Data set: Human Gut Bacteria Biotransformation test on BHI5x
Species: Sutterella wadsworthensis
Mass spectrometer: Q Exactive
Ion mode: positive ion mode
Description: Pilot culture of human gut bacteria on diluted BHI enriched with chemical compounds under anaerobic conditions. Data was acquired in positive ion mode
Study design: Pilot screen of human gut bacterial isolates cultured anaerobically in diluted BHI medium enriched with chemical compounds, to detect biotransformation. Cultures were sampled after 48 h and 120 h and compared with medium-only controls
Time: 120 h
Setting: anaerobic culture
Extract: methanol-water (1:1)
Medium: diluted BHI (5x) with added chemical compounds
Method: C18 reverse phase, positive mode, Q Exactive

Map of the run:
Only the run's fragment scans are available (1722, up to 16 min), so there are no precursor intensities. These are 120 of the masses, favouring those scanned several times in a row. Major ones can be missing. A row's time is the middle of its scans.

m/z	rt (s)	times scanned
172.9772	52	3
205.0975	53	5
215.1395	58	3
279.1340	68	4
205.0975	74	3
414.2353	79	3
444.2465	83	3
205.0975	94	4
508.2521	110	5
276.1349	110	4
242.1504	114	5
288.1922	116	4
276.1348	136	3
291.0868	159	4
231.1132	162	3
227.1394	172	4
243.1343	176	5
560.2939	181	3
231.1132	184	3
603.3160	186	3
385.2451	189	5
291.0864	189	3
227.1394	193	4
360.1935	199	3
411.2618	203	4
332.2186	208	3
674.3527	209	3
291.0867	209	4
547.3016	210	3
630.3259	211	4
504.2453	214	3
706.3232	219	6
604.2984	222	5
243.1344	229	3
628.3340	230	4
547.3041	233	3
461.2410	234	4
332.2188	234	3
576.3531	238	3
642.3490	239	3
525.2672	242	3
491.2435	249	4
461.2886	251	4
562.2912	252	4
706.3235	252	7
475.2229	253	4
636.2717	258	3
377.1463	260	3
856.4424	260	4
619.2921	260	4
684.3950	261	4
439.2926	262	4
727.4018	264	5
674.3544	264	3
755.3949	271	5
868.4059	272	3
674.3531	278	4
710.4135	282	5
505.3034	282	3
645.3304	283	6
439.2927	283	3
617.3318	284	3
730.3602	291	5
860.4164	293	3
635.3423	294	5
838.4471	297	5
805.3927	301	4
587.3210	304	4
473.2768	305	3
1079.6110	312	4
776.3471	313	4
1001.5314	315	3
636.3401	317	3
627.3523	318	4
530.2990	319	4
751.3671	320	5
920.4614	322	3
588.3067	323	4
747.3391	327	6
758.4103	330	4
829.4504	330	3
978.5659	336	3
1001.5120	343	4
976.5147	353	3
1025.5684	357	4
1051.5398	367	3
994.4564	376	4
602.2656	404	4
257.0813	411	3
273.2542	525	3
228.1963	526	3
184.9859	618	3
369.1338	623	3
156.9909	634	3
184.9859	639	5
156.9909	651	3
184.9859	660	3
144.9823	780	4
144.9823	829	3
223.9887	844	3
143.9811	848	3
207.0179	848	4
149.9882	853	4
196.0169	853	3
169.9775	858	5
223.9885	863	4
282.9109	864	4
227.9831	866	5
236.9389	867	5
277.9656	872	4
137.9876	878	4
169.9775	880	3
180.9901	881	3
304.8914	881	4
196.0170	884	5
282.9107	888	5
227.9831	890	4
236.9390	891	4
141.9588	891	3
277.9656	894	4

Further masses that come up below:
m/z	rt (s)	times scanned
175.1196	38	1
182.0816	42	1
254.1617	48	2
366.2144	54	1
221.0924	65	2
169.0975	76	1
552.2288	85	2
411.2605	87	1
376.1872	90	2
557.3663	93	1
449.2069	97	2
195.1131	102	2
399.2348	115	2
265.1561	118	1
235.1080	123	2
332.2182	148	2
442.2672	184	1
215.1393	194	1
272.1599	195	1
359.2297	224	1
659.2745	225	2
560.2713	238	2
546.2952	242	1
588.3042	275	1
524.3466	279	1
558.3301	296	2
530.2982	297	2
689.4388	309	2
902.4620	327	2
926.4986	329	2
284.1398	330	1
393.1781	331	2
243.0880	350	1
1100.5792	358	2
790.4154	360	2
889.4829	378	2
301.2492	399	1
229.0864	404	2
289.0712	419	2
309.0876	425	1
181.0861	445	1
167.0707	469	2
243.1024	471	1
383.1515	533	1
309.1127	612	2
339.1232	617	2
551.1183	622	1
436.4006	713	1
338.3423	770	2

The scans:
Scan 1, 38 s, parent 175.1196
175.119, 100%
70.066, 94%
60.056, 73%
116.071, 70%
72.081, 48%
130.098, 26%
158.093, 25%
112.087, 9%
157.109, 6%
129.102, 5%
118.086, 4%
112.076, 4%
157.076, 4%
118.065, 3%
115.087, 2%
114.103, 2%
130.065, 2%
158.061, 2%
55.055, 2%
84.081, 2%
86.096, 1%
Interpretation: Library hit: Arginine; C6H14N4O2; [M+H]+; N=C(N)NCCCC(N)C(=O)O. Belongs to Carboxylic acids and derivatives.
Fragment ions:
m/z 70.066 C4H8N+
m/z 72.081 C4H10N+
m/z 112.087 C5H10N3+
m/z 114.103 C5H12N3+
m/z 115.087 C5H11N2O+
m/z 116.071 C5H10NO2+ from *CCCC(N)C(=O)O
m/z 130.098 C5H12N3O+
m/z 157.109 C6H13N4O+
m/z 158.093 C6H12N3O2+
m/z 175.119 C6H15N4O2+ precursor

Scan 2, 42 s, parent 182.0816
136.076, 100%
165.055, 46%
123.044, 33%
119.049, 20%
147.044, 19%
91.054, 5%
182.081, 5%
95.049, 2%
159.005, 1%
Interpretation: Level 2: Tyrosine | C9H11NO3 | [M+H]+ | c1(CC(N)C(=O)O)ccc(O)cc1 No standard was run, so an isomer is possible. Class: Organic acids and derivatives > Carboxylic acids and derivatives.
Fragment ions:
m/z 91.054 C7H7+
m/z 95.049 C6H7O+
m/z 119.049 C8H7O+
m/z 123.044 C7H7O2+
m/z 136.076 C8H10NO+
m/z 147.044 C9H7O2+
m/z 165.055 C9H9O3+
m/z 182.081 C9H12NO3+ precursor

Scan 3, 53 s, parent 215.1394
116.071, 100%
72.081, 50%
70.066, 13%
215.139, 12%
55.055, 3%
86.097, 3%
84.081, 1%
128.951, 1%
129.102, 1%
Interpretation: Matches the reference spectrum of Valylproline. Formula C10H18N2O3, ion [M+H]+, structure CC(C)C(N)C(=O)N1CCCC1C(=O)O. Belongs to Organic acids and derivatives / Carboxylic acids and derivatives.
Fragment ions:
m/z 55.055 C4H7+
m/z 70.066 C4H8N+ pyrrolinium (proline/pyrrolidine immonium)
m/z 72.081 C4H10N+ valine immonium
m/z 84.081 C5H10N+
m/z 86.097 C5H12N+
m/z 116.071 C5H10NO2+ from *N1CCCC1C(=O)O
m/z 129.102 C6H13N2O+
m/z 215.139 C10H19N2O3+ precursor

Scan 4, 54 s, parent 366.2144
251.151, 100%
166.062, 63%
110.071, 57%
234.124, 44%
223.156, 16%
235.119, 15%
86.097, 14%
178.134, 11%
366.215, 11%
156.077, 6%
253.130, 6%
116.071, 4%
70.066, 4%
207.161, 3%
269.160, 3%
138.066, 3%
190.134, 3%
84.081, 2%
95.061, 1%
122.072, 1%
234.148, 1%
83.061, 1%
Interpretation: Tentatively CC(C)CC(N)C(=O)NC(Cc1cnc[nH]1)C(=O)N1CCCC1C(=O)O or a related isomer (C17H27N5O4, [M+H]+).
Structure candidates for C17H27N5O4 [M+H]+, most likely first:
39% CC(C)CC(N)C(=O)NC(Cc1cnc[nH]1)C(=O)N1CCCC1C(=O)O
17% CCC(C)C(N)C(=O)NC(Cc1cnc[nH]1)C(=O)N1CCCC1C(=O)O
44% none of these
Fragment ions:
m/z 86.097 C5H12N+
m/z 110.071 C5H8N3+
m/z 156.077 C6H10N3O2+
m/z 166.062 C7H8N3O2+
m/z 178.134 C10H16N3+
m/z 223.156 C11H19N4O+
m/z 234.124 C12H16N3O2+
m/z 235.119 C11H15N4O2+
m/z 251.151 C12H19N4O2+
m/z 253.130 C11H17N4O3+
m/z 366.215 C17H28N5O4+ precursor

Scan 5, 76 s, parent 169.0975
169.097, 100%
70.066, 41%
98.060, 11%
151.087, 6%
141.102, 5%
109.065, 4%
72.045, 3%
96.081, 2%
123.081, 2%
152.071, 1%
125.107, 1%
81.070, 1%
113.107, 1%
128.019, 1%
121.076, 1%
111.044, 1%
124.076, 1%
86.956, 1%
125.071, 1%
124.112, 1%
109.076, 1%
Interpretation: [M+H]+ of C8H12N2O2, probably Cyclo(-Ala-Pro), CC1N=C(O)C2CCCN2C1=O. Likely class: Carboxylic acids and derivatives.
Structure candidates for C8H12N2O2 [M+H]+, most likely first:
71% Cyclo(-Ala-Pro), CC1N=C(O)C2CCCN2C1=O
29% none of these
Fragment ions:
m/z 70.066 C4H8N+ pyrrolinium (proline/pyrrolidine immonium)
m/z 72.045 C3H6NO+
m/z 96.081 C6H10N+
m/z 98.060 C5H8NO+
m/z 109.065 C7H9O+
m/z 141.102 C7H13N2O+
m/z 151.087 C8H11N2O+
m/z 169.097 C8H13N2O2+ precursor

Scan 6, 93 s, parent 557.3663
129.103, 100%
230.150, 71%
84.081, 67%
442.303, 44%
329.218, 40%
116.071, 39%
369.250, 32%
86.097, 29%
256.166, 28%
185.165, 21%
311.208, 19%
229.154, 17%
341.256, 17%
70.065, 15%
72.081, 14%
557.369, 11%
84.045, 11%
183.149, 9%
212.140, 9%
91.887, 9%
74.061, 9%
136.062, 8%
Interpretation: Tentatively CCC(C)C(NC(=O)C(NC(=O)C(CCCCN)NC(=O)C(N)C(C)O)C(C)C)C(=O)N1CCCC1C(=O)O or a related isomer (C26H48N6O7, [M+H]+).
Structure candidates for C26H48N6O7 [M+H]+, most likely first:
14% CCC(C)C(NC(=O)C(NC(=O)C(CCCCN)NC(=O)C(N)C(C)O)C(C)C)C(=O)N1CCCC1C(=O)O
86% none of these
Fragment ions:
m/z 70.065 C4H8N+
m/z 72.081 C4H10N+
m/z 74.061 C3H8NO+
m/z 84.045 C4H6NO+
m/z 84.081 C5H10N+
m/z 86.097 C5H12N+
m/z 116.071 C5H10NO2+
m/z 129.103 C6H13N2O+
m/z 136.062 C5H6N5+
m/z 183.149 C10H19N2O+
m/z 185.165 C10H21N2O+
m/z 212.140 C10H18N3O2+
m/z 229.154 C11H21N2O3+
m/z 230.150 C10H20N3O3+
m/z 256.166 C12H22N3O3+
m/z 311.208 C15H27N4O3+
m/z 329.218 C15H29N4O4+
m/z 341.256 C17H33N4O3+
m/z 369.250 C18H33N4O4+
m/z 442.303 C21H40N5O5+
m/z 557.369 C26H49N6O7+ precursor

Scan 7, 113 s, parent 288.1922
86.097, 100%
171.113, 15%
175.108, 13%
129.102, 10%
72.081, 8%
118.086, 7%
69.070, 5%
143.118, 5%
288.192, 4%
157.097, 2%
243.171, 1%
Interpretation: Tentatively Ile-Gly-Val, CCC(C)C(N)C(=O)NCC(=O)NC(C(=O)O)C(C)C or a related isomer (C13H25N3O4, [M+H]+). Likely class: Polypeptides.
Fragment ions:
m/z 69.070 C5H9+
m/z 72.081 C4H10N+
m/z 86.097 C5H12N+
m/z 118.086 C5H12NO2+
m/z 129.102 C6H13N2O+
m/z 143.118 C7H15N2O+
m/z 171.113 C8H15N2O2+
m/z 175.108 C7H15N2O3+
m/z 288.192 C13H26N3O4+ precursor

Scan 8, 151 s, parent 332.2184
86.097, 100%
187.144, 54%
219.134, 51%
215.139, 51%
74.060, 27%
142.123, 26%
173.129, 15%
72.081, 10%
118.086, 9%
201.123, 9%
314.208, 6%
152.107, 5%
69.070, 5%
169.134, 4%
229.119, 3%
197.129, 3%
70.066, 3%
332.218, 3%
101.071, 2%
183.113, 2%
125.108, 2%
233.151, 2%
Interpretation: Tentatively Ile-Thr-Val, CCC(C)C(N)C(=O)NC(C(=O)NC(C(=O)O)C(C)C)C(C)O or a related isomer (C15H29N3O5, [M+H]+). Likely class: Polypeptides.
Structure candidates for C15H29N3O5 [M+H]+, most likely first:
41% Ile-Thr-Val, CCC(C)C(N)C(=O)NC(C(=O)NC(C(=O)O)C(C)C)C(C)O
7% Leu-Thr-Val, CC(C)CC(N)C(=O)NC(C(=O)NC(C(=O)O)C(C)C)C(C)O
52% none of these
Fragment ions:
m/z 69.070 C5H9+
m/z 72.081 C4H10N+
m/z 74.060 C3H8NO+
m/z 86.097 C5H12N+
m/z 118.086 C5H12NO2+
m/z 142.123 C8H16NO+
m/z 152.107 C9H14NO+
m/z 173.129 C8H17N2O2+
m/z 187.144 C9H19N2O2+
m/z 201.123 C9H17N2O3+
m/z 215.139 C10H19N2O3+
m/z 219.134 C9H19N2O4+
m/z 314.208 C15H28N3O4+
m/z 332.218 C15H30N3O5+ precursor

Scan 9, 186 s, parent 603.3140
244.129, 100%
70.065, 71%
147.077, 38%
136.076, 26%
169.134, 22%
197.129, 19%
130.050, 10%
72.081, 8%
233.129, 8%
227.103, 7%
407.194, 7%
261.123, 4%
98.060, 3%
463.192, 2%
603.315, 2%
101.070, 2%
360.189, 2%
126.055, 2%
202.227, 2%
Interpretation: Likely CC(C)C(N)C(=O)N1CCCC1C(=O)NC(Cc1ccc(O)cc1)C(=O)N1CCCC1C(=O)NC(CCC(N)=O)C(=O)O or a close isomer (C29H42N6O8, [M+H]+). Likely class: Polypeptides.
Fragment ions:
m/z 70.065 C4H8N+
m/z 72.081 C4H10N+
m/z 130.050 C5H8NO3+
m/z 136.076 C8H10NO+
m/z 147.077 C5H11N2O3+
m/z 169.134 C9H17N2O+
m/z 197.129 C10H17N2O2+
m/z 227.103 C10H15N2O4+
m/z 233.129 C13H17N2O2+
m/z 244.129 C10H18N3O4+
m/z 261.123 C14H17N2O3+
m/z 407.194 C19H27N4O6+
m/z 603.315 C29H43N6O8+ precursor

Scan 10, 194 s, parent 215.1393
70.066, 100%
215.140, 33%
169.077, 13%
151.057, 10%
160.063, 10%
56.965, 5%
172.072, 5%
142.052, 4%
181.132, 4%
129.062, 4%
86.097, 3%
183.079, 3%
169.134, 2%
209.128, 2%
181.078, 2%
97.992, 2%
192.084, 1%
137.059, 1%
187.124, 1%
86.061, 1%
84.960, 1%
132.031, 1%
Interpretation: Tentatively H-Pro-Val-OH, CC(C)C(NC(=O)C1CCCN1)C(=O)O or a related isomer (C10H18N2O3, [M+H]+). Likely class: Carboxylic acids and derivatives.
Fragment ions:
m/z 70.066 C4H8N+
m/z 215.140 C10H19N2O3+ precursor

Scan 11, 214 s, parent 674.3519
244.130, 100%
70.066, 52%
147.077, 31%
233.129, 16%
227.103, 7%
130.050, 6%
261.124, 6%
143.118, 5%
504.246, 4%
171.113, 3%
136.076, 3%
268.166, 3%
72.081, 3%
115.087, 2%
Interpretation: Tentatively CC(N)C(=O)NC(C(=O)N1CCCC1C(=O)NC(Cc1ccc(O)cc1)C(=O)N1CCCC1C(=O)NC(CCC(N)=O)C(=O)O)C(C)C or a related isomer (C32H47N7O9, [M+H]+). Likely class: Carboxylic acids and derivatives.
Structure candidates for C32H47N7O9 [M+H]+, most likely first:
47% CC(N)C(=O)NC(C(=O)N1CCCC1C(=O)NC(Cc1ccc(O)cc1)C(=O)N1CCCC1C(=O)NC(CCC(N)=O)C(=O)O)C(C)C
53% none of these
Fragment ions:
m/z 70.066 C4H8N+
m/z 130.050 C5H8NO3+
m/z 143.118 C7H15N2O+
m/z 147.077 C5H11N2O3+
m/z 227.103 C10H15N2O4+
m/z 233.129 C13H17N2O2+
m/z 244.130 C10H18N3O4+
m/z 261.124 C14H17N2O3+

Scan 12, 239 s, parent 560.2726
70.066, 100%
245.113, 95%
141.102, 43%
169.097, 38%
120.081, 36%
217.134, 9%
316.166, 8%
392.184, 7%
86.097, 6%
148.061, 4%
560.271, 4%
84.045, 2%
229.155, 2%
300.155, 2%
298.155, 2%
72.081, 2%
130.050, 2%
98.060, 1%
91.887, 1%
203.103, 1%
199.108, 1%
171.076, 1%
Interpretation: Likely CC(N)C(=O)N1CCCC1C(=O)NC(Cc1ccccc1)C(=O)N1CCCC1C(=O)NC(CCC(=O)O)C(=O)O or a close isomer (C27H37N5O8, [M+H]+). Likely class: Polypeptides.
Fragment ions:
m/z 70.066 C4H8N+
m/z 86.097 C5H12N+
m/z 120.081 C8H10N+
m/z 141.102 C7H13N2O+
m/z 169.097 C8H13N2O2+
m/z 217.134 C13H17N2O+
m/z 245.113 C10H17N2O5+
m/z 316.166 C17H22N3O3+
m/z 560.271 C27H38N5O8+ precursor

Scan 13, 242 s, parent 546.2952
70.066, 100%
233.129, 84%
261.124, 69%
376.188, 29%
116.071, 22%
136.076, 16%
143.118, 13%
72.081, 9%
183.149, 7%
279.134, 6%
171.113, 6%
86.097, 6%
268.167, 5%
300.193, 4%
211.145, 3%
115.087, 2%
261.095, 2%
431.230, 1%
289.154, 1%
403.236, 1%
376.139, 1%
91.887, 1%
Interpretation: Tentatively CC(N)C(=O)NC(C(=O)N1CCCC1C(=O)NC(Cc1ccc(O)cc1)C(=O)N1CCCC1C(=O)O)C(C)C or a related isomer (C27H39N5O7, [M+H]+). Likely class: Polypeptides.
Fragment ions:
m/z 70.066 C4H8N+
m/z 72.081 C4H10N+
m/z 86.097 C5H12N+
m/z 116.071 C5H10NO2+
m/z 136.076 C8H10NO+
m/z 143.118 C7H15N2O+
m/z 171.113 C8H15N2O2+
m/z 183.149 C10H19N2O+
m/z 233.129 C13H17N2O2+
m/z 261.124 C14H17N2O3+
m/z 268.167 C13H22N3O3+
m/z 279.134 C14H19N2O4+
m/z 376.188 C19H26N3O5+

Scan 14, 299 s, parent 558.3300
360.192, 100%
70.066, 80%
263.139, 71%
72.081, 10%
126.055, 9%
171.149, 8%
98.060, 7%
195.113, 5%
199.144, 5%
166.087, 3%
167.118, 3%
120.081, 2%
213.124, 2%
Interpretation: Likely CC(C)C(N)C(=O)NC(C(=O)N1CCCC1C(=O)N1CCCC1C(=O)NC(Cc1ccccc1)C(=O)O)C(C)C or a close isomer (C29H43N5O6, [M+H]+). Likely class: Polypeptides.
Fragment ions:
m/z 70.066 C4H8N+
m/z 72.081 C4H10N+
m/z 98.060 C5H8NO+
m/z 126.055 C6H8NO2+
m/z 171.149 C9H19N2O+
m/z 195.113 C10H15N2O2+
m/z 199.144 C10H19N2O2+
m/z 263.139 C14H19N2O3+
m/z 360.192 C19H26N3O4+

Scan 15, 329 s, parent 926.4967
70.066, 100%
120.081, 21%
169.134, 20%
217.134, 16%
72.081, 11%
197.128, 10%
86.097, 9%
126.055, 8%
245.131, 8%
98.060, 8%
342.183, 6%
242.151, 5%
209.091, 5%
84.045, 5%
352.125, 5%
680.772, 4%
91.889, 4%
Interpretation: Tentatively CCC(C)C(NC(=O)C(Cc1ccccc1)NC(=O)C1CCCN1C(=O)C1CCCN1C(=O)C(N)C(C)C)C(=O)NC(CCC(N)=O)C(=O)N1CCCC1C(=O)NC(CCC(=O)O)C(=O)O or a related isomer (C45H67N9O12, [M+H]+).
Structure candidates for C45H67N9O12 [M+H]+, most likely first:
15% CCC(C)C(NC(=O)C(Cc1ccccc1)NC(=O)C1CCCN1C(=O)C1CCCN1C(=O)C(N)C(C)C)C(=O)NC(CCC(N)=O)C(=O)N1CCCC1C(=O)NC(CCC(=O)O)C(=O)O
4% CC(C)CC(NC(=O)C(Cc1ccccc1)NC(=O)C1CCCN1C(=O)C1CCCN1C(=O)C(N)C(C)C)C(=O)NC(CCC(N)=O)C(=O)N1CCCC1C(=O)NC(CCC(=O)O)C(=O)O (in silico)
81% none of these
Fragment ions:
m/z 70.066 C4H8N+
m/z 72.081 C4H10N+
m/z 84.045 C4H6NO+
m/z 86.097 C5H12N+
m/z 98.060 C5H8NO+
m/z 120.081 C8H10N+
m/z 126.055 C6H8NO2+
m/z 169.134 C9H17N2O+
m/z 197.128 C10H17N2O2+
m/z 217.134 C13H17N2O+
m/z 242.151 C11H20N3O3+

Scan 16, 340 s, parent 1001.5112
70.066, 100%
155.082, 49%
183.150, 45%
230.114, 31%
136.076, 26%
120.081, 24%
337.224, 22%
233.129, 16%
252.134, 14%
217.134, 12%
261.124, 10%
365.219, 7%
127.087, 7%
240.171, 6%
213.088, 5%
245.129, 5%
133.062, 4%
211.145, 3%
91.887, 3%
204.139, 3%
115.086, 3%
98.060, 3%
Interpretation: Tentatively CCC(C)C(NC(=O)C1CCCN1C(=O)CNC(=O)C1CCCN1C(=O)C(Cc1ccccc1)NC(=O)C1CCCN1C(=O)C(N)Cc1ccc(O)cc1)C(=O)N1CCCC1C(=O)NC(CC(N)=O)C(=O)O or a related isomer (C50H68N10O12, [M+H]+).
Structure candidates for C50H68N10O12 [M+H]+, most likely first:
41% CCC(C)C(NC(=O)C1CCCN1C(=O)CNC(=O)C1CCCN1C(=O)C(Cc1ccccc1)NC(=O)C1CCCN1C(=O)C(N)Cc1ccc(O)cc1)C(=O)N1CCCC1C(=O)NC(CC(N)=O)C(=O)O
59% none of these
Fragment ions:
m/z 70.066 C4H8N+
m/z 120.081 C8H10N+
m/z 127.087 C6H11N2O+
m/z 133.062 C4H9N2O3+
m/z 136.076 C8H10NO+
m/z 155.082 C7H11N2O2+
m/z 183.150 C10H19N2O+
m/z 213.088 C9H13N2O4+
m/z 217.134 C13H17N2O+
m/z 230.114 C9H16N3O4+
m/z 233.129 C13H17N2O2+
m/z 240.171 C12H22N3O2+
m/z 245.129 C14H17N2O2+
m/z 252.134 C12H18N3O3+
m/z 261.124 C14H17N2O3+
m/z 337.224 C17H29N4O3+

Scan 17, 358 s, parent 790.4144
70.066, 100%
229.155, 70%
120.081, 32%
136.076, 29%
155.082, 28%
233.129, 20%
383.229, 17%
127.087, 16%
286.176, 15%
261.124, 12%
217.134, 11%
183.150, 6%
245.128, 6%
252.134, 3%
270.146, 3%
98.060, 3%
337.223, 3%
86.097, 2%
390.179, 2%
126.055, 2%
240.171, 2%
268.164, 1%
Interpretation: Tentatively CCC(C)C(NC(=O)C1CCCN1C(=O)CNC(=O)C1CCCN1C(=O)C(Cc1ccccc1)NC(=O)C1CCCN1C(=O)C(N)Cc1ccc(O)cc1)C(=O)O or a related isomer (C41H55N7O9, [M+H]+).
Fragment ions:
m/z 70.066 C4H8N+
m/z 120.081 C8H10N+
m/z 127.087 C6H11N2O+
m/z 136.076 C8H10NO+
m/z 155.082 C7H11N2O2+
m/z 183.150 C10H19N2O+
m/z 217.134 C13H17N2O+
m/z 229.155 C11H21N2O3+
m/z 233.129 C13H17N2O2+
m/z 245.128 C14H17N2O2+
m/z 261.124 C14H17N2O3+
m/z 286.176 C13H24N3O4+

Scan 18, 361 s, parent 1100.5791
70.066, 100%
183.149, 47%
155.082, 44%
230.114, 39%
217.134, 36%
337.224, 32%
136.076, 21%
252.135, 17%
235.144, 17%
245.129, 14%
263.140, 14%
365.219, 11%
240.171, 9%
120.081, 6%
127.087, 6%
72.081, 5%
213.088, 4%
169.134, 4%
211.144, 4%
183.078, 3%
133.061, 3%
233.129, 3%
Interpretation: Tentatively CCC(C)C(NC(=O)C1CCCN1C(=O)CNC(=O)C1CCCN1C(=O)C(Cc1ccccc1)NC(=O)C1CCCN1C(=O)C(Cc1ccc(O)cc1)NC(=O)C(N)C(C)C)C(=O)N1CCCC1C(=O)NC(CC(N)=O)C(=O)O or a related isomer (C55H77N11O13, [M+H]+). Likely class: Carboxylic acids and derivatives.
Fragment ions:
m/z 70.066 C4H8N+
m/z 72.081 C4H10N+
m/z 120.081 C8H10N+
m/z 127.087 C6H11N2O+
m/z 136.076 C8H10NO+
m/z 155.082 C7H11N2O2+
m/z 183.149 C10H19N2O+
m/z 213.088 C9H13N2O4+
m/z 217.134 C13H17N2O+
m/z 230.114 C9H16N3O4+
m/z 235.144 C13H19N2O2+
m/z 240.171 C12H22N3O2+
m/z 245.129 C14H17N2O2+
m/z 252.135 C12H18N3O3+
m/z 263.140 C14H19N2O3+
m/z 337.224 C17H29N4O3+

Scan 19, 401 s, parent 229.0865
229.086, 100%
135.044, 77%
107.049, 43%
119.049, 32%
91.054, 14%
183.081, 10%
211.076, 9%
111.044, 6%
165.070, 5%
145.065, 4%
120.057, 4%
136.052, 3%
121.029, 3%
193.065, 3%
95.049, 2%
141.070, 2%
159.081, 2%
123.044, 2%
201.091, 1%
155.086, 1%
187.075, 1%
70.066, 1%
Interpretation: [M+H]+ of C14H12O3, probably O=C1C=C(C=Cc2ccc(O)cc2)C=C(O)C1. Likely class: Stilbenes.
Structure candidates for C14H12O3 [M+H]+, most likely first:
75% O=C1C=C(C=Cc2ccc(O)cc2)C=C(O)C1
25% none of these
Fragment ions:
m/z 91.054 C7H7+ benzyl/tropylium
m/z 107.049 C7H7O+
m/z 111.044 C6H7O2+ from *C1=CC(=O)CC(O)=C1
m/z 119.049 C8H7O+ from *C=Cc1ccc(O)cc1
m/z 135.044 C8H7O2+ from *C=CC1=CC(=O)CC(O)=C1
m/z 145.065 C10H9O+
m/z 165.070 C13H9+
m/z 183.081 C13H11O+
m/z 211.076 C14H11O2+
m/z 229.086 C14H13O3+ precursor

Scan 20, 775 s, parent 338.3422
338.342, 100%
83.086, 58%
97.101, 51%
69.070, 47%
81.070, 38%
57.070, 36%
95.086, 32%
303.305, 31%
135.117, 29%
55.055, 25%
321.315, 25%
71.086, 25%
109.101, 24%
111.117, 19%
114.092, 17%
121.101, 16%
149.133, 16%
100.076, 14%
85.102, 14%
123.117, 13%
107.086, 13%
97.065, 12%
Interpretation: Lipid FA 22:1 amide (C22H43NO, [M+H]+), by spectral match. Belongs to fatty acid amide.
Fragment ions:
m/z 55.055 C4H7+
m/z 57.070 C4H9+
m/z 69.070 C5H9+
m/z 71.086 C5H11+
m/z 81.070 C6H9+
m/z 83.086 C6H11+
m/z 85.102 C6H13+
m/z 95.086 C7H11+
m/z 97.065 C6H9O+
m/z 97.101 C7H13+
m/z 100.076 C5H10NO+
m/z 107.086 C8H11+
m/z 109.101 C8H13+
m/z 111.117 C8H15+
m/z 114.092 C6H12NO+
m/z 121.101 C9H13+
m/z 123.117 C9H15+
m/z 135.117 C10H15+
m/z 149.133 C11H17+
m/z 303.305 C22H39+
m/z 321.315 C22H41O+
m/z 338.342 C22H44NO+ precursor

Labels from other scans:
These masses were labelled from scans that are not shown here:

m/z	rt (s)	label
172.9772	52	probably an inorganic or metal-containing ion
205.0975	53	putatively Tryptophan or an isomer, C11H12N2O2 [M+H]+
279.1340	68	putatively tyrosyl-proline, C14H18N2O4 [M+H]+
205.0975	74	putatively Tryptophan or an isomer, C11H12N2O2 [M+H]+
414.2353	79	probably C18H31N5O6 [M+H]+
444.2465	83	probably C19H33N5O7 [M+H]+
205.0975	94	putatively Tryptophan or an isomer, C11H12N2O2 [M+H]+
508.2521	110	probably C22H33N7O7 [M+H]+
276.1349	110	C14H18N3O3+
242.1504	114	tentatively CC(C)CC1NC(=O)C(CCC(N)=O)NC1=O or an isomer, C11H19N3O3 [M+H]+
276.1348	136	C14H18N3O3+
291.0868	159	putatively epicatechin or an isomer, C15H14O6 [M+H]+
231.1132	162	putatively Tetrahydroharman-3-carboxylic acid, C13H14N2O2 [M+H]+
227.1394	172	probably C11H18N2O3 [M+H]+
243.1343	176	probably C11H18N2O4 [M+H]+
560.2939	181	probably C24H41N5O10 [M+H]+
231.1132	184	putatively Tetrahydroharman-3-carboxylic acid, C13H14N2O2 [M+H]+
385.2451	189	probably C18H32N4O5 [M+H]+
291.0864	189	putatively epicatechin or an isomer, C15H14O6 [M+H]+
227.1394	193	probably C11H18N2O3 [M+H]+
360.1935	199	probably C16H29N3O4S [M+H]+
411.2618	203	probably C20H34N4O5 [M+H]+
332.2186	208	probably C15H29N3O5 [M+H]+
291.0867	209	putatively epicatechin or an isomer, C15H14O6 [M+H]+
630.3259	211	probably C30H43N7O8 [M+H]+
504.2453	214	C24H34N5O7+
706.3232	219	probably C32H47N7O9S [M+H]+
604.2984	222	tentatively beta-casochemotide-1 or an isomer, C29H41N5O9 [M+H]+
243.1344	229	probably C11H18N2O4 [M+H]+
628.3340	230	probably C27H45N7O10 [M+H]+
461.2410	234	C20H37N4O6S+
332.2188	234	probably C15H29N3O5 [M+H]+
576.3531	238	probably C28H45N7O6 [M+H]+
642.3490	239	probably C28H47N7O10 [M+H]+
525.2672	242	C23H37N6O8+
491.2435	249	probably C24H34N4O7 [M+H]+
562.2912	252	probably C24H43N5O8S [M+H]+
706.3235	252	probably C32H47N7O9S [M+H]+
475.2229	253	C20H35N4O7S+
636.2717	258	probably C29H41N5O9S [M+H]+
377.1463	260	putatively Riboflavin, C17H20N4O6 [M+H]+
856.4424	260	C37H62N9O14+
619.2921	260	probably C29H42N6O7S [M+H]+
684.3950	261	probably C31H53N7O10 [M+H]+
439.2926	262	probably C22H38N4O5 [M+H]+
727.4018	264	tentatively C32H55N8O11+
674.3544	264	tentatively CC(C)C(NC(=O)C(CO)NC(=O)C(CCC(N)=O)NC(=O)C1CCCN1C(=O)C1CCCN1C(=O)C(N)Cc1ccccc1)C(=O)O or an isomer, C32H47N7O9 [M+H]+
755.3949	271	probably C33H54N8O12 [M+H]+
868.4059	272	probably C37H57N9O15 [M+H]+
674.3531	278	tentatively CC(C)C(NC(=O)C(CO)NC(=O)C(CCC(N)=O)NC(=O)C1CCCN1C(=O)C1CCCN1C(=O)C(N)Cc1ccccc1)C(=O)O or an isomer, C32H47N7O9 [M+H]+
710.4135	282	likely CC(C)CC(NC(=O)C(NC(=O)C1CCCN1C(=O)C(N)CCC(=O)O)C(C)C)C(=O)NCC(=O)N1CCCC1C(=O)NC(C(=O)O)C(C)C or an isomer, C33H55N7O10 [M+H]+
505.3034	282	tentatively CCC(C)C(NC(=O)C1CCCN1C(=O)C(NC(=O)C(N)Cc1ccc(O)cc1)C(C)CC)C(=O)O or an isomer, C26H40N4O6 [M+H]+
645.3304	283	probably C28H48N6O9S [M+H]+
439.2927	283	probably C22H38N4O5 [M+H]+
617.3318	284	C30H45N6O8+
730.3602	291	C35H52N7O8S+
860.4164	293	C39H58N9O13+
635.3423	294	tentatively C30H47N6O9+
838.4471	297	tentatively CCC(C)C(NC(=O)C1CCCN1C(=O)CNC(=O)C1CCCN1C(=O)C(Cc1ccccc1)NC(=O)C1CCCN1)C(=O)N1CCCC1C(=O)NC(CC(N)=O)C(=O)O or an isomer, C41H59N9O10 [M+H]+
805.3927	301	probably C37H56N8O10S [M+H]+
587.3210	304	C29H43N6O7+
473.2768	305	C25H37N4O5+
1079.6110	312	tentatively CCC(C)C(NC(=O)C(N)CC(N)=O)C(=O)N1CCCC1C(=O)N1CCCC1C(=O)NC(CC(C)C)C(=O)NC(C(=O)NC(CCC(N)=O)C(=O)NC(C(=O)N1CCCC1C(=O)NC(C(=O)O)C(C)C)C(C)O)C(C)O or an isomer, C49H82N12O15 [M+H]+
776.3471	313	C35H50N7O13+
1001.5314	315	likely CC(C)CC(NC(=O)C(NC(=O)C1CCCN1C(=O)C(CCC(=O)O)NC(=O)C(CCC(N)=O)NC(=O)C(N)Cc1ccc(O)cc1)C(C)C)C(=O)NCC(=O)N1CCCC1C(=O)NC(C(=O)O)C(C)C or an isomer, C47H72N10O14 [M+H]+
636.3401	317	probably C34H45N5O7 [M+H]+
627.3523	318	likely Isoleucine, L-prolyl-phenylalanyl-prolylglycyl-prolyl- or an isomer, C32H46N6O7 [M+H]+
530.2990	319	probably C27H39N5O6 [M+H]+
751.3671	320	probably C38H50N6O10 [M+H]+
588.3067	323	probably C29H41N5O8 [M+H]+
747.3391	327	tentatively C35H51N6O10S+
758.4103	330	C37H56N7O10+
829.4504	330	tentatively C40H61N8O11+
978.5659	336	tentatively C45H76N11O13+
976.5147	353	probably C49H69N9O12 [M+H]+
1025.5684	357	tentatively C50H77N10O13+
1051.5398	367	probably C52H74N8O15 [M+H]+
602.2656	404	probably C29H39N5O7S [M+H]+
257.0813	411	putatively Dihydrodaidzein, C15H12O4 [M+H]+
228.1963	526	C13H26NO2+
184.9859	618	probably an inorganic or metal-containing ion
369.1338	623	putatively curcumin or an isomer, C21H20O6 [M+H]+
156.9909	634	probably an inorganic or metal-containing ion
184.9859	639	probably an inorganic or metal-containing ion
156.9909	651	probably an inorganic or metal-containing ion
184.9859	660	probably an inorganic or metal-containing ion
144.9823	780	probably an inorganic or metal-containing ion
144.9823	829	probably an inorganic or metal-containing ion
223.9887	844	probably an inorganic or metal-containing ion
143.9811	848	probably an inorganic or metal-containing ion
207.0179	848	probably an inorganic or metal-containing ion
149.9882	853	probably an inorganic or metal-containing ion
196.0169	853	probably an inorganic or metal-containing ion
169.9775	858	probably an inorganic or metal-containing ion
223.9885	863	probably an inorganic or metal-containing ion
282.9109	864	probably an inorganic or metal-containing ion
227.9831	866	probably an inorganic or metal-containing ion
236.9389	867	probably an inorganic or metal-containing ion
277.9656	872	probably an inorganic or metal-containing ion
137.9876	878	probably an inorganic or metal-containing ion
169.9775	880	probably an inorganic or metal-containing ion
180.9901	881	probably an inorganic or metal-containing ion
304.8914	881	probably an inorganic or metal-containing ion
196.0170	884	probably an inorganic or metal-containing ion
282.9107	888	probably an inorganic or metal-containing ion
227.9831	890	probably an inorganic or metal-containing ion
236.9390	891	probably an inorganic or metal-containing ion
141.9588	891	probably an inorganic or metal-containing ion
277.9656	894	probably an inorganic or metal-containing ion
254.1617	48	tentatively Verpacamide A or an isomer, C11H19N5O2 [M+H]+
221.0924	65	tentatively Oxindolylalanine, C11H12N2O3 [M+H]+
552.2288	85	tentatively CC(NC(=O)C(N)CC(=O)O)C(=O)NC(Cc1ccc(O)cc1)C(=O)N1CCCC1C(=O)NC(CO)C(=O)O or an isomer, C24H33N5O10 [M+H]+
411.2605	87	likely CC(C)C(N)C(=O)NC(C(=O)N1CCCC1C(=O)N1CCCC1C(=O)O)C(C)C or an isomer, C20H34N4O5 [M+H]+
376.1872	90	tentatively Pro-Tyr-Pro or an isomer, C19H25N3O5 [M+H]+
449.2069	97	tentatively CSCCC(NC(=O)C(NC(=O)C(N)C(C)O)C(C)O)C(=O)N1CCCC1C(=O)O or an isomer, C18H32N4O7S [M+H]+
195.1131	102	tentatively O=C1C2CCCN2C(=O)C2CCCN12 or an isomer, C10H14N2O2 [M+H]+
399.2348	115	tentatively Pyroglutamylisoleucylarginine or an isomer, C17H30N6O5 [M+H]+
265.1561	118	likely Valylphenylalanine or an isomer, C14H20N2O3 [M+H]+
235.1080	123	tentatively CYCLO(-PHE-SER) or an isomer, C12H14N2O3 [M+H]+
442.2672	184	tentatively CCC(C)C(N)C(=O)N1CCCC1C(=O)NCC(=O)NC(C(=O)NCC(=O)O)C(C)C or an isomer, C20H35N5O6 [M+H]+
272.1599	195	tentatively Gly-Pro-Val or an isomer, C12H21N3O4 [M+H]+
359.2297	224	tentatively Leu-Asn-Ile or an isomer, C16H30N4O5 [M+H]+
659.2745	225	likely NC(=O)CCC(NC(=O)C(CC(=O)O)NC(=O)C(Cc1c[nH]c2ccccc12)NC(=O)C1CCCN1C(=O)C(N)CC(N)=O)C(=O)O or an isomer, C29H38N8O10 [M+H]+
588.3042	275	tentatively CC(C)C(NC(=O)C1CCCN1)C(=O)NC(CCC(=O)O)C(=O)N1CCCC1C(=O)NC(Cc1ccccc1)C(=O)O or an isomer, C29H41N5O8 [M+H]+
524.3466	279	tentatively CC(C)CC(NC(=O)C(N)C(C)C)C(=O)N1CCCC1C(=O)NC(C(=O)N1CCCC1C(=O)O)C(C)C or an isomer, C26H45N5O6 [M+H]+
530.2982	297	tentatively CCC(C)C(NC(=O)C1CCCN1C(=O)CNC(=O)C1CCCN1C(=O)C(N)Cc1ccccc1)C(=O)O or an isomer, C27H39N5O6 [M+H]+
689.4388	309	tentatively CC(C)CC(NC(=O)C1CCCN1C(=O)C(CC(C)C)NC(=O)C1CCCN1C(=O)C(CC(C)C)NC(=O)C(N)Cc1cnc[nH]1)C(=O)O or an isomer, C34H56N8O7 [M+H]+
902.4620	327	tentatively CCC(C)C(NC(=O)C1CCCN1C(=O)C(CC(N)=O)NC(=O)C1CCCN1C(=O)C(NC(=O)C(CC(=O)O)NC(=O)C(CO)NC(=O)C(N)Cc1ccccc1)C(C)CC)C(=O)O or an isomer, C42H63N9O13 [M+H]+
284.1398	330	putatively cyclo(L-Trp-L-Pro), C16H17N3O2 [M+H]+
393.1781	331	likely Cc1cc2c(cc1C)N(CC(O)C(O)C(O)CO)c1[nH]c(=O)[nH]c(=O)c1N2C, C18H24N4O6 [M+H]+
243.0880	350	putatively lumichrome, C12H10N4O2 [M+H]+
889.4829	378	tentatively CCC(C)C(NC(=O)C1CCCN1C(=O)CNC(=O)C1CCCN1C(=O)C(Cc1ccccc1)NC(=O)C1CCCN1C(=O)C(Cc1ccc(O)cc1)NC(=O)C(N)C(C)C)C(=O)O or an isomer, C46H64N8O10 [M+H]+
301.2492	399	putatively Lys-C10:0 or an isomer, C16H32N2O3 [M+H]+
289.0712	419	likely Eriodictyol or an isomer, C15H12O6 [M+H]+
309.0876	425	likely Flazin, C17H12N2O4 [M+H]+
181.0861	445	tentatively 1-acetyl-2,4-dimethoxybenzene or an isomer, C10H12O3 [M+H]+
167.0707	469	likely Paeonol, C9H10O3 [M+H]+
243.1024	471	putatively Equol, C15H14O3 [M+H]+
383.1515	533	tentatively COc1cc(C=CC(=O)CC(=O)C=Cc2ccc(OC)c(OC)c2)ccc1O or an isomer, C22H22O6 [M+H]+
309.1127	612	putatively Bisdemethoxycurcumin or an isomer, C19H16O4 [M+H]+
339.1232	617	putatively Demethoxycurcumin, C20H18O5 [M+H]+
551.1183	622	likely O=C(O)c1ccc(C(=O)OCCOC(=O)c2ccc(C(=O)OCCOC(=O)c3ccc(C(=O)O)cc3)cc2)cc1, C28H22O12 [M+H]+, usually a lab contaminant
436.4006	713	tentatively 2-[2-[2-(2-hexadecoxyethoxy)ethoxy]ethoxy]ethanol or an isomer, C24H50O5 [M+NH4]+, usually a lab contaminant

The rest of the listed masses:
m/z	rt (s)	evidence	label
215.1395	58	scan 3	putatively Valylproline, C10H18N2O3 [M+H]+
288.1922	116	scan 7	tentatively Ile-Gly-Val or an isomer, C13H25N3O4 [M+H]+
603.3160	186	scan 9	likely CC(C)C(N)C(=O)N1CCCC1C(=O)NC(Cc1ccc(O)cc1)C(=O)N1CCCC1C(=O)NC(CCC(N)=O)C(=O)O or an isomer, C29H42N6O8 [M+H]+
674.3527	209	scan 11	tentatively CC(N)C(=O)NC(C(=O)N1CCCC1C(=O)NC(Cc1ccc(O)cc1)C(=O)N1CCCC1C(=O)NC(CCC(N)=O)C(=O)O)C(C)C or an isomer, C32H47N7O9 [M+H]+
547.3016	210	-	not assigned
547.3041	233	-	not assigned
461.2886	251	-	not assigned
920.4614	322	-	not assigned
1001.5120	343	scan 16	tentatively CCC(C)C(NC(=O)C1CCCN1C(=O)CNC(=O)C1CCCN1C(=O)C(Cc1ccccc1)NC(=O)C1CCCN1C(=O)C(N)Cc1ccc(O)cc1)C(=O)N1CCCC1C(=O)NC(CC(N)=O)C(=O)O or an isomer, C50H68N10O12 [M+H]+
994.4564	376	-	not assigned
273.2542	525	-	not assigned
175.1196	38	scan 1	putatively Arginine, C6H14N4O2 [M+H]+
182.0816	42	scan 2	putatively Tyrosine, C9H11NO3 [M+H]+
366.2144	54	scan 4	tentatively CC(C)CC(N)C(=O)NC(Cc1cnc[nH]1)C(=O)N1CCCC1C(=O)O or an isomer, C17H27N5O4 [M+H]+
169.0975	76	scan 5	likely Cyclo(-Ala-Pro), C8H12N2O2 [M+H]+
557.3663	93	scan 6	tentatively CCC(C)C(NC(=O)C(NC(=O)C(CCCCN)NC(=O)C(N)C(C)O)C(C)C)C(=O)N1CCCC1C(=O)O or an isomer, C26H48N6O7 [M+H]+
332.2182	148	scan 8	tentatively Ile-Thr-Val or an isomer, C15H29N3O5 [M+H]+
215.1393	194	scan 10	tentatively H-Pro-Val-OH or an isomer, C10H18N2O3 [M+H]+
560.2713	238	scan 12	likely CC(N)C(=O)N1CCCC1C(=O)NC(Cc1ccccc1)C(=O)N1CCCC1C(=O)NC(CCC(=O)O)C(=O)O or an isomer, C27H37N5O8 [M+H]+
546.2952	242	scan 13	tentatively CC(N)C(=O)NC(C(=O)N1CCCC1C(=O)NC(Cc1ccc(O)cc1)C(=O)N1CCCC1C(=O)O)C(C)C or an isomer, C27H39N5O7 [M+H]+
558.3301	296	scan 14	likely CC(C)C(N)C(=O)NC(C(=O)N1CCCC1C(=O)N1CCCC1C(=O)NC(Cc1ccccc1)C(=O)O)C(C)C or an isomer, C29H43N5O6 [M+H]+
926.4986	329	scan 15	tentatively CCC(C)C(NC(=O)C(Cc1ccccc1)NC(=O)C1CCCN1C(=O)C1CCCN1C(=O)C(N)C(C)C)C(=O)NC(CCC(N)=O)C(=O)N1CCCC1C(=O)NC(CCC(=O)O)C(=O)O or an isomer, C45H67N9O12 [M+H]+
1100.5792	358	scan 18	tentatively CCC(C)C(NC(=O)C1CCCN1C(=O)CNC(=O)C1CCCN1C(=O)C(Cc1ccccc1)NC(=O)C1CCCN1C(=O)C(Cc1ccc(O)cc1)NC(=O)C(N)C(C)C)C(=O)N1CCCC1C(=O)NC(CC(N)=O)C(=O)O or an isomer, C55H77N11O13 [M+H]+
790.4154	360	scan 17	tentatively CCC(C)C(NC(=O)C1CCCN1C(=O)CNC(=O)C1CCCN1C(=O)C(Cc1ccccc1)NC(=O)C1CCCN1C(=O)C(N)Cc1ccc(O)cc1)C(=O)O or an isomer, C41H55N7O9 [M+H]+
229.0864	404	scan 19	likely O=C1C=C(C=Cc2ccc(O)cc2)C=C(O)C1, C14H12O3 [M+H]+
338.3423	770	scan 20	putatively FA 22:1 amide, C22H43NO [M+H]+, usually a lab contaminant

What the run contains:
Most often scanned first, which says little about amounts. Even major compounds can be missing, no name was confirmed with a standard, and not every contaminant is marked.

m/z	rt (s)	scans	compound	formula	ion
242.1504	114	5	tentatively CC(C)CC1NC(=O)C(CCC(N)=O)NC1=O or an isomer	C11H19N3O3	[M+H]+
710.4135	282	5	likely CC(C)CC(NC(=O)C(NC(=O)C1CCCN1C(=O)C(N)CCC(=O)O)C(C)C)C(=O)NCC(=O)N1CCCC1C(=O)NC(C(=O)O)C(C)C or an isomer	C33H55N7O10	[M+H]+
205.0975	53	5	putatively Tryptophan or an isomer	C11H12N2O2	[M+H]+
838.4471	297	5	tentatively CCC(C)C(NC(=O)C1CCCN1C(=O)CNC(=O)C1CCCN1C(=O)C(Cc1ccccc1)NC(=O)C1CCCN1)C(=O)N1CCCC1C(=O)NC(CC(N)=O)C(=O)O or an isomer	C41H59N9O10	[M+H]+
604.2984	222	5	tentatively beta-casochemotide-1 or an isomer	C29H41N5O9	[M+H]+
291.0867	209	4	putatively epicatechin or an isomer	C15H14O6	[M+H]+
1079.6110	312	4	tentatively CCC(C)C(NC(=O)C(N)CC(N)=O)C(=O)N1CCCC1C(=O)N1CCCC1C(=O)NC(CC(C)C)C(=O)NC(C(=O)NC(CCC(N)=O)C(=O)NC(C(=O)N1CCCC1C(=O)NC(C(=O)O)C(C)C)C(C)O)C(C)O or an isomer	C49H82N12O15	[M+H]+
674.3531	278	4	tentatively CC(C)C(NC(=O)C(CO)NC(=O)C(CCC(N)=O)NC(=O)C1CCCN1C(=O)C1CCCN1C(=O)C(N)Cc1ccccc1)C(=O)O or an isomer	C32H47N7O9	[M+H]+
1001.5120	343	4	tentatively CCC(C)C(NC(=O)C1CCCN1C(=O)CNC(=O)C1CCCN1C(=O)C(Cc1ccccc1)NC(=O)C1CCCN1C(=O)C(N)Cc1ccc(O)cc1)C(=O)N1CCCC1C(=O)NC(CC(N)=O)C(=O)O or an isomer	C50H68N10O12	[M+H]+
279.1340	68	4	putatively tyrosyl-proline	C14H18N2O4	[M+H]+
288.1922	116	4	tentatively Ile-Gly-Val or an isomer	C13H25N3O4	[M+H]+
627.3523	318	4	likely Isoleucine, L-prolyl-phenylalanyl-prolylglycyl-prolyl- or an isomer	C32H46N6O7	[M+H]+
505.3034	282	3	tentatively CCC(C)C(NC(=O)C1CCCN1C(=O)C(NC(=O)C(N)Cc1ccc(O)cc1)C(C)CC)C(=O)O or an isomer	C26H40N4O6	[M+H]+
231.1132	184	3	putatively Tetrahydroharman-3-carboxylic acid	C13H14N2O2	[M+H]+
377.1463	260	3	putatively Riboflavin	C17H20N4O6	[M+H]+
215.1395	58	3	putatively Valylproline	C10H18N2O3	[M+H]+
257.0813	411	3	putatively Dihydrodaidzein	C15H12O4	[M+H]+
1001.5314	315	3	likely CC(C)CC(NC(=O)C(NC(=O)C1CCCN1C(=O)C(CCC(=O)O)NC(=O)C(CCC(N)=O)NC(=O)C(N)Cc1ccc(O)cc1)C(C)C)C(=O)NCC(=O)N1CCCC1C(=O)NC(C(=O)O)C(C)C or an isomer	C47H72N10O14	[M+H]+
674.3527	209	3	tentatively CC(N)C(=O)NC(C(=O)N1CCCC1C(=O)NC(Cc1ccc(O)cc1)C(=O)N1CCCC1C(=O)NC(CCC(N)=O)C(=O)O)C(C)C or an isomer	C32H47N7O9	[M+H]+
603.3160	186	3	likely CC(C)C(N)C(=O)N1CCCC1C(=O)NC(Cc1ccc(O)cc1)C(=O)N1CCCC1C(=O)NC(CCC(N)=O)C(=O)O or an isomer	C29H42N6O8	[M+H]+
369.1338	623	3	putatively curcumin or an isomer	C21H20O6	[M+H]+
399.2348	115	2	tentatively Pyroglutamylisoleucylarginine or an isomer	C17H30N6O5	[M+H]+
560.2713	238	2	likely CC(N)C(=O)N1CCCC1C(=O)NC(Cc1ccccc1)C(=O)N1CCCC1C(=O)NC(CCC(=O)O)C(=O)O or an isomer	C27H37N5O8	[M+H]+
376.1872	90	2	tentatively Pro-Tyr-Pro or an isomer	C19H25N3O5	[M+H]+
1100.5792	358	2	tentatively CCC(C)C(NC(=O)C1CCCN1C(=O)CNC(=O)C1CCCN1C(=O)C(Cc1ccccc1)NC(=O)C1CCCN1C(=O)C(Cc1ccc(O)cc1)NC(=O)C(N)C(C)C)C(=O)N1CCCC1C(=O)NC(CC(N)=O)C(=O)O or an isomer	C55H77N11O13	[M+H]+
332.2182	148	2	tentatively Ile-Thr-Val or an isomer	C15H29N3O5	[M+H]+
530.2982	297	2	tentatively CCC(C)C(NC(=O)C1CCCN1C(=O)CNC(=O)C1CCCN1C(=O)C(N)Cc1ccccc1)C(=O)O or an isomer	C27H39N5O6	[M+H]+
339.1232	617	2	putatively Demethoxycurcumin	C20H18O5	[M+H]+
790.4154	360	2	tentatively CCC(C)C(NC(=O)C1CCCN1C(=O)CNC(=O)C1CCCN1C(=O)C(Cc1ccccc1)NC(=O)C1CCCN1C(=O)C(N)Cc1ccc(O)cc1)C(=O)O or an isomer	C41H55N7O9	[M+H]+
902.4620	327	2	tentatively CCC(C)C(NC(=O)C1CCCN1C(=O)C(CC(N)=O)NC(=O)C1CCCN1C(=O)C(NC(=O)C(CC(=O)O)NC(=O)C(CO)NC(=O)C(N)Cc1ccccc1)C(C)CC)C(=O)O or an isomer	C42H63N9O13	[M+H]+
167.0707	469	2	likely Paeonol	C9H10O3	[M+H]+
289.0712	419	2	likely Eriodictyol or an isomer	C15H12O6	[M+H]+
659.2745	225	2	likely NC(=O)CCC(NC(=O)C(CC(=O)O)NC(=O)C(Cc1c[nH]c2ccccc12)NC(=O)C1CCCN1C(=O)C(N)CC(N)=O)C(=O)O or an isomer	C29H38N8O10	[M+H]+
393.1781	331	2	likely Cc1cc2c(cc1C)N(CC(O)C(O)C(O)CO)c1[nH]c(=O)[nH]c(=O)c1N2C	C18H24N4O6	[M+H]+
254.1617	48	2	tentatively Verpacamide A or an isomer	C11H19N5O2	[M+H]+
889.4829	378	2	tentatively CCC(C)C(NC(=O)C1CCCN1C(=O)CNC(=O)C1CCCN1C(=O)C(Cc1ccccc1)NC(=O)C1CCCN1C(=O)C(Cc1ccc(O)cc1)NC(=O)C(N)C(C)C)C(=O)O or an isomer	C46H64N8O10	[M+H]+
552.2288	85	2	tentatively CC(NC(=O)C(N)CC(=O)O)C(=O)NC(Cc1ccc(O)cc1)C(=O)N1CCCC1C(=O)NC(CO)C(=O)O or an isomer	C24H33N5O10	[M+H]+
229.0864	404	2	likely O=C1C=C(C=Cc2ccc(O)cc2)C=C(O)C1	C14H12O3	[M+H]+
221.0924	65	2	tentatively Oxindolylalanine	C11H12N2O3	[M+H]+
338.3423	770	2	putatively FA 22:1 amide, usually a lab contaminant	C22H43NO	[M+H]+
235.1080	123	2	tentatively CYCLO(-PHE-SER) or an isomer	C12H14N2O3	[M+H]+
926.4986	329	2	tentatively CCC(C)C(NC(=O)C(Cc1ccccc1)NC(=O)C1CCCN1C(=O)C1CCCN1C(=O)C(N)C(C)C)C(=O)NC(CCC(N)=O)C(=O)N1CCCC1C(=O)NC(CCC(=O)O)C(=O)O or an isomer	C45H67N9O12	[M+H]+
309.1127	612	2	putatively Bisdemethoxycurcumin or an isomer	C19H16O4	[M+H]+
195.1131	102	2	tentatively O=C1C2CCCN2C(=O)C2CCCN12 or an isomer	C10H14N2O2	[M+H]+
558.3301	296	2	likely CC(C)C(N)C(=O)NC(C(=O)N1CCCC1C(=O)N1CCCC1C(=O)NC(Cc1ccccc1)C(=O)O)C(C)C or an isomer	C29H43N5O6	[M+H]+
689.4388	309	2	tentatively CC(C)CC(NC(=O)C1CCCN1C(=O)C(CC(C)C)NC(=O)C1CCCN1C(=O)C(CC(C)C)NC(=O)C(N)Cc1cnc[nH]1)C(=O)O or an isomer	C34H56N8O7	[M+H]+
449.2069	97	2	tentatively CSCCC(NC(=O)C(NC(=O)C(N)C(C)O)C(C)O)C(=O)N1CCCC1C(=O)O or an isomer	C18H32N4O7S	[M+H]+
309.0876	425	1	likely Flazin	C17H12N2O4	[M+H]+
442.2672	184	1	tentatively CCC(C)C(N)C(=O)N1CCCC1C(=O)NCC(=O)NC(C(=O)NCC(=O)O)C(C)C or an isomer	C20H35N5O6	[M+H]+
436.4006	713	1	tentatively 2-[2-[2-(2-hexadecoxyethoxy)ethoxy]ethoxy]ethanol or an isomer, usually a lab contaminant	C24H50O5	[M+NH4]+
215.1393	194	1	tentatively H-Pro-Val-OH or an isomer	C10H18N2O3	[M+H]+
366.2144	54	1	tentatively CC(C)CC(N)C(=O)NC(Cc1cnc[nH]1)C(=O)N1CCCC1C(=O)O or an isomer	C17H27N5O4	[M+H]+
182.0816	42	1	putatively Tyrosine	C9H11NO3	[M+H]+
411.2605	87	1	likely CC(C)C(N)C(=O)NC(C(=O)N1CCCC1C(=O)N1CCCC1C(=O)O)C(C)C or an isomer	C20H34N4O5	[M+H]+
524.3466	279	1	tentatively CC(C)CC(NC(=O)C(N)C(C)C)C(=O)N1CCCC1C(=O)NC(C(=O)N1CCCC1C(=O)O)C(C)C or an isomer	C26H45N5O6	[M+H]+
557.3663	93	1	tentatively CCC(C)C(NC(=O)C(NC(=O)C(CCCCN)NC(=O)C(N)C(C)O)C(C)C)C(=O)N1CCCC1C(=O)O or an isomer	C26H48N6O7	[M+H]+
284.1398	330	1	putatively cyclo(L-Trp-L-Pro)	C16H17N3O2	[M+H]+
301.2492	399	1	putatively Lys-C10:0 or an isomer	C16H32N2O3	[M+H]+
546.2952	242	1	tentatively CC(N)C(=O)NC(C(=O)N1CCCC1C(=O)NC(Cc1ccc(O)cc1)C(=O)N1CCCC1C(=O)O)C(C)C or an isomer	C27H39N5O7	[M+H]+
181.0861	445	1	tentatively 1-acetyl-2,4-dimethoxybenzene or an isomer	C10H12O3	[M+H]+
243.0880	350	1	putatively lumichrome	C12H10N4O2	[M+H]+
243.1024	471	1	putatively Equol	C15H14O3	[M+H]+
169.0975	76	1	likely Cyclo(-Ala-Pro)	C8H12N2O2	[M+H]+
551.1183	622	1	likely O=C(O)c1ccc(C(=O)OCCOC(=O)c2ccc(C(=O)OCCOC(=O)c3ccc(C(=O)O)cc3)cc2)cc1, usually a lab contaminant	C28H22O12	[M+H]+
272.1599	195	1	tentatively Gly-Pro-Val or an isomer	C12H21N3O4	[M+H]+
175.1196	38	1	putatively Arginine	C6H14N4O2	[M+H]+
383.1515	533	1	tentatively COc1cc(C=CC(=O)CC(=O)C=Cc2ccc(OC)c(OC)c2)ccc1O or an isomer	C22H22O6	[M+H]+
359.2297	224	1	tentatively Leu-Asn-Ile or an isomer	C16H30N4O5	[M+H]+
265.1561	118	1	likely Valylphenylalanine or an isomer	C14H20N2O3	[M+H]+
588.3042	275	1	tentatively CC(C)C(NC(=O)C1CCCN1)C(=O)NC(CCC(=O)O)C(=O)N1CCCC1C(=O)NC(Cc1ccccc1)C(=O)O or an isomer	C29H41N5O8	[M+H]+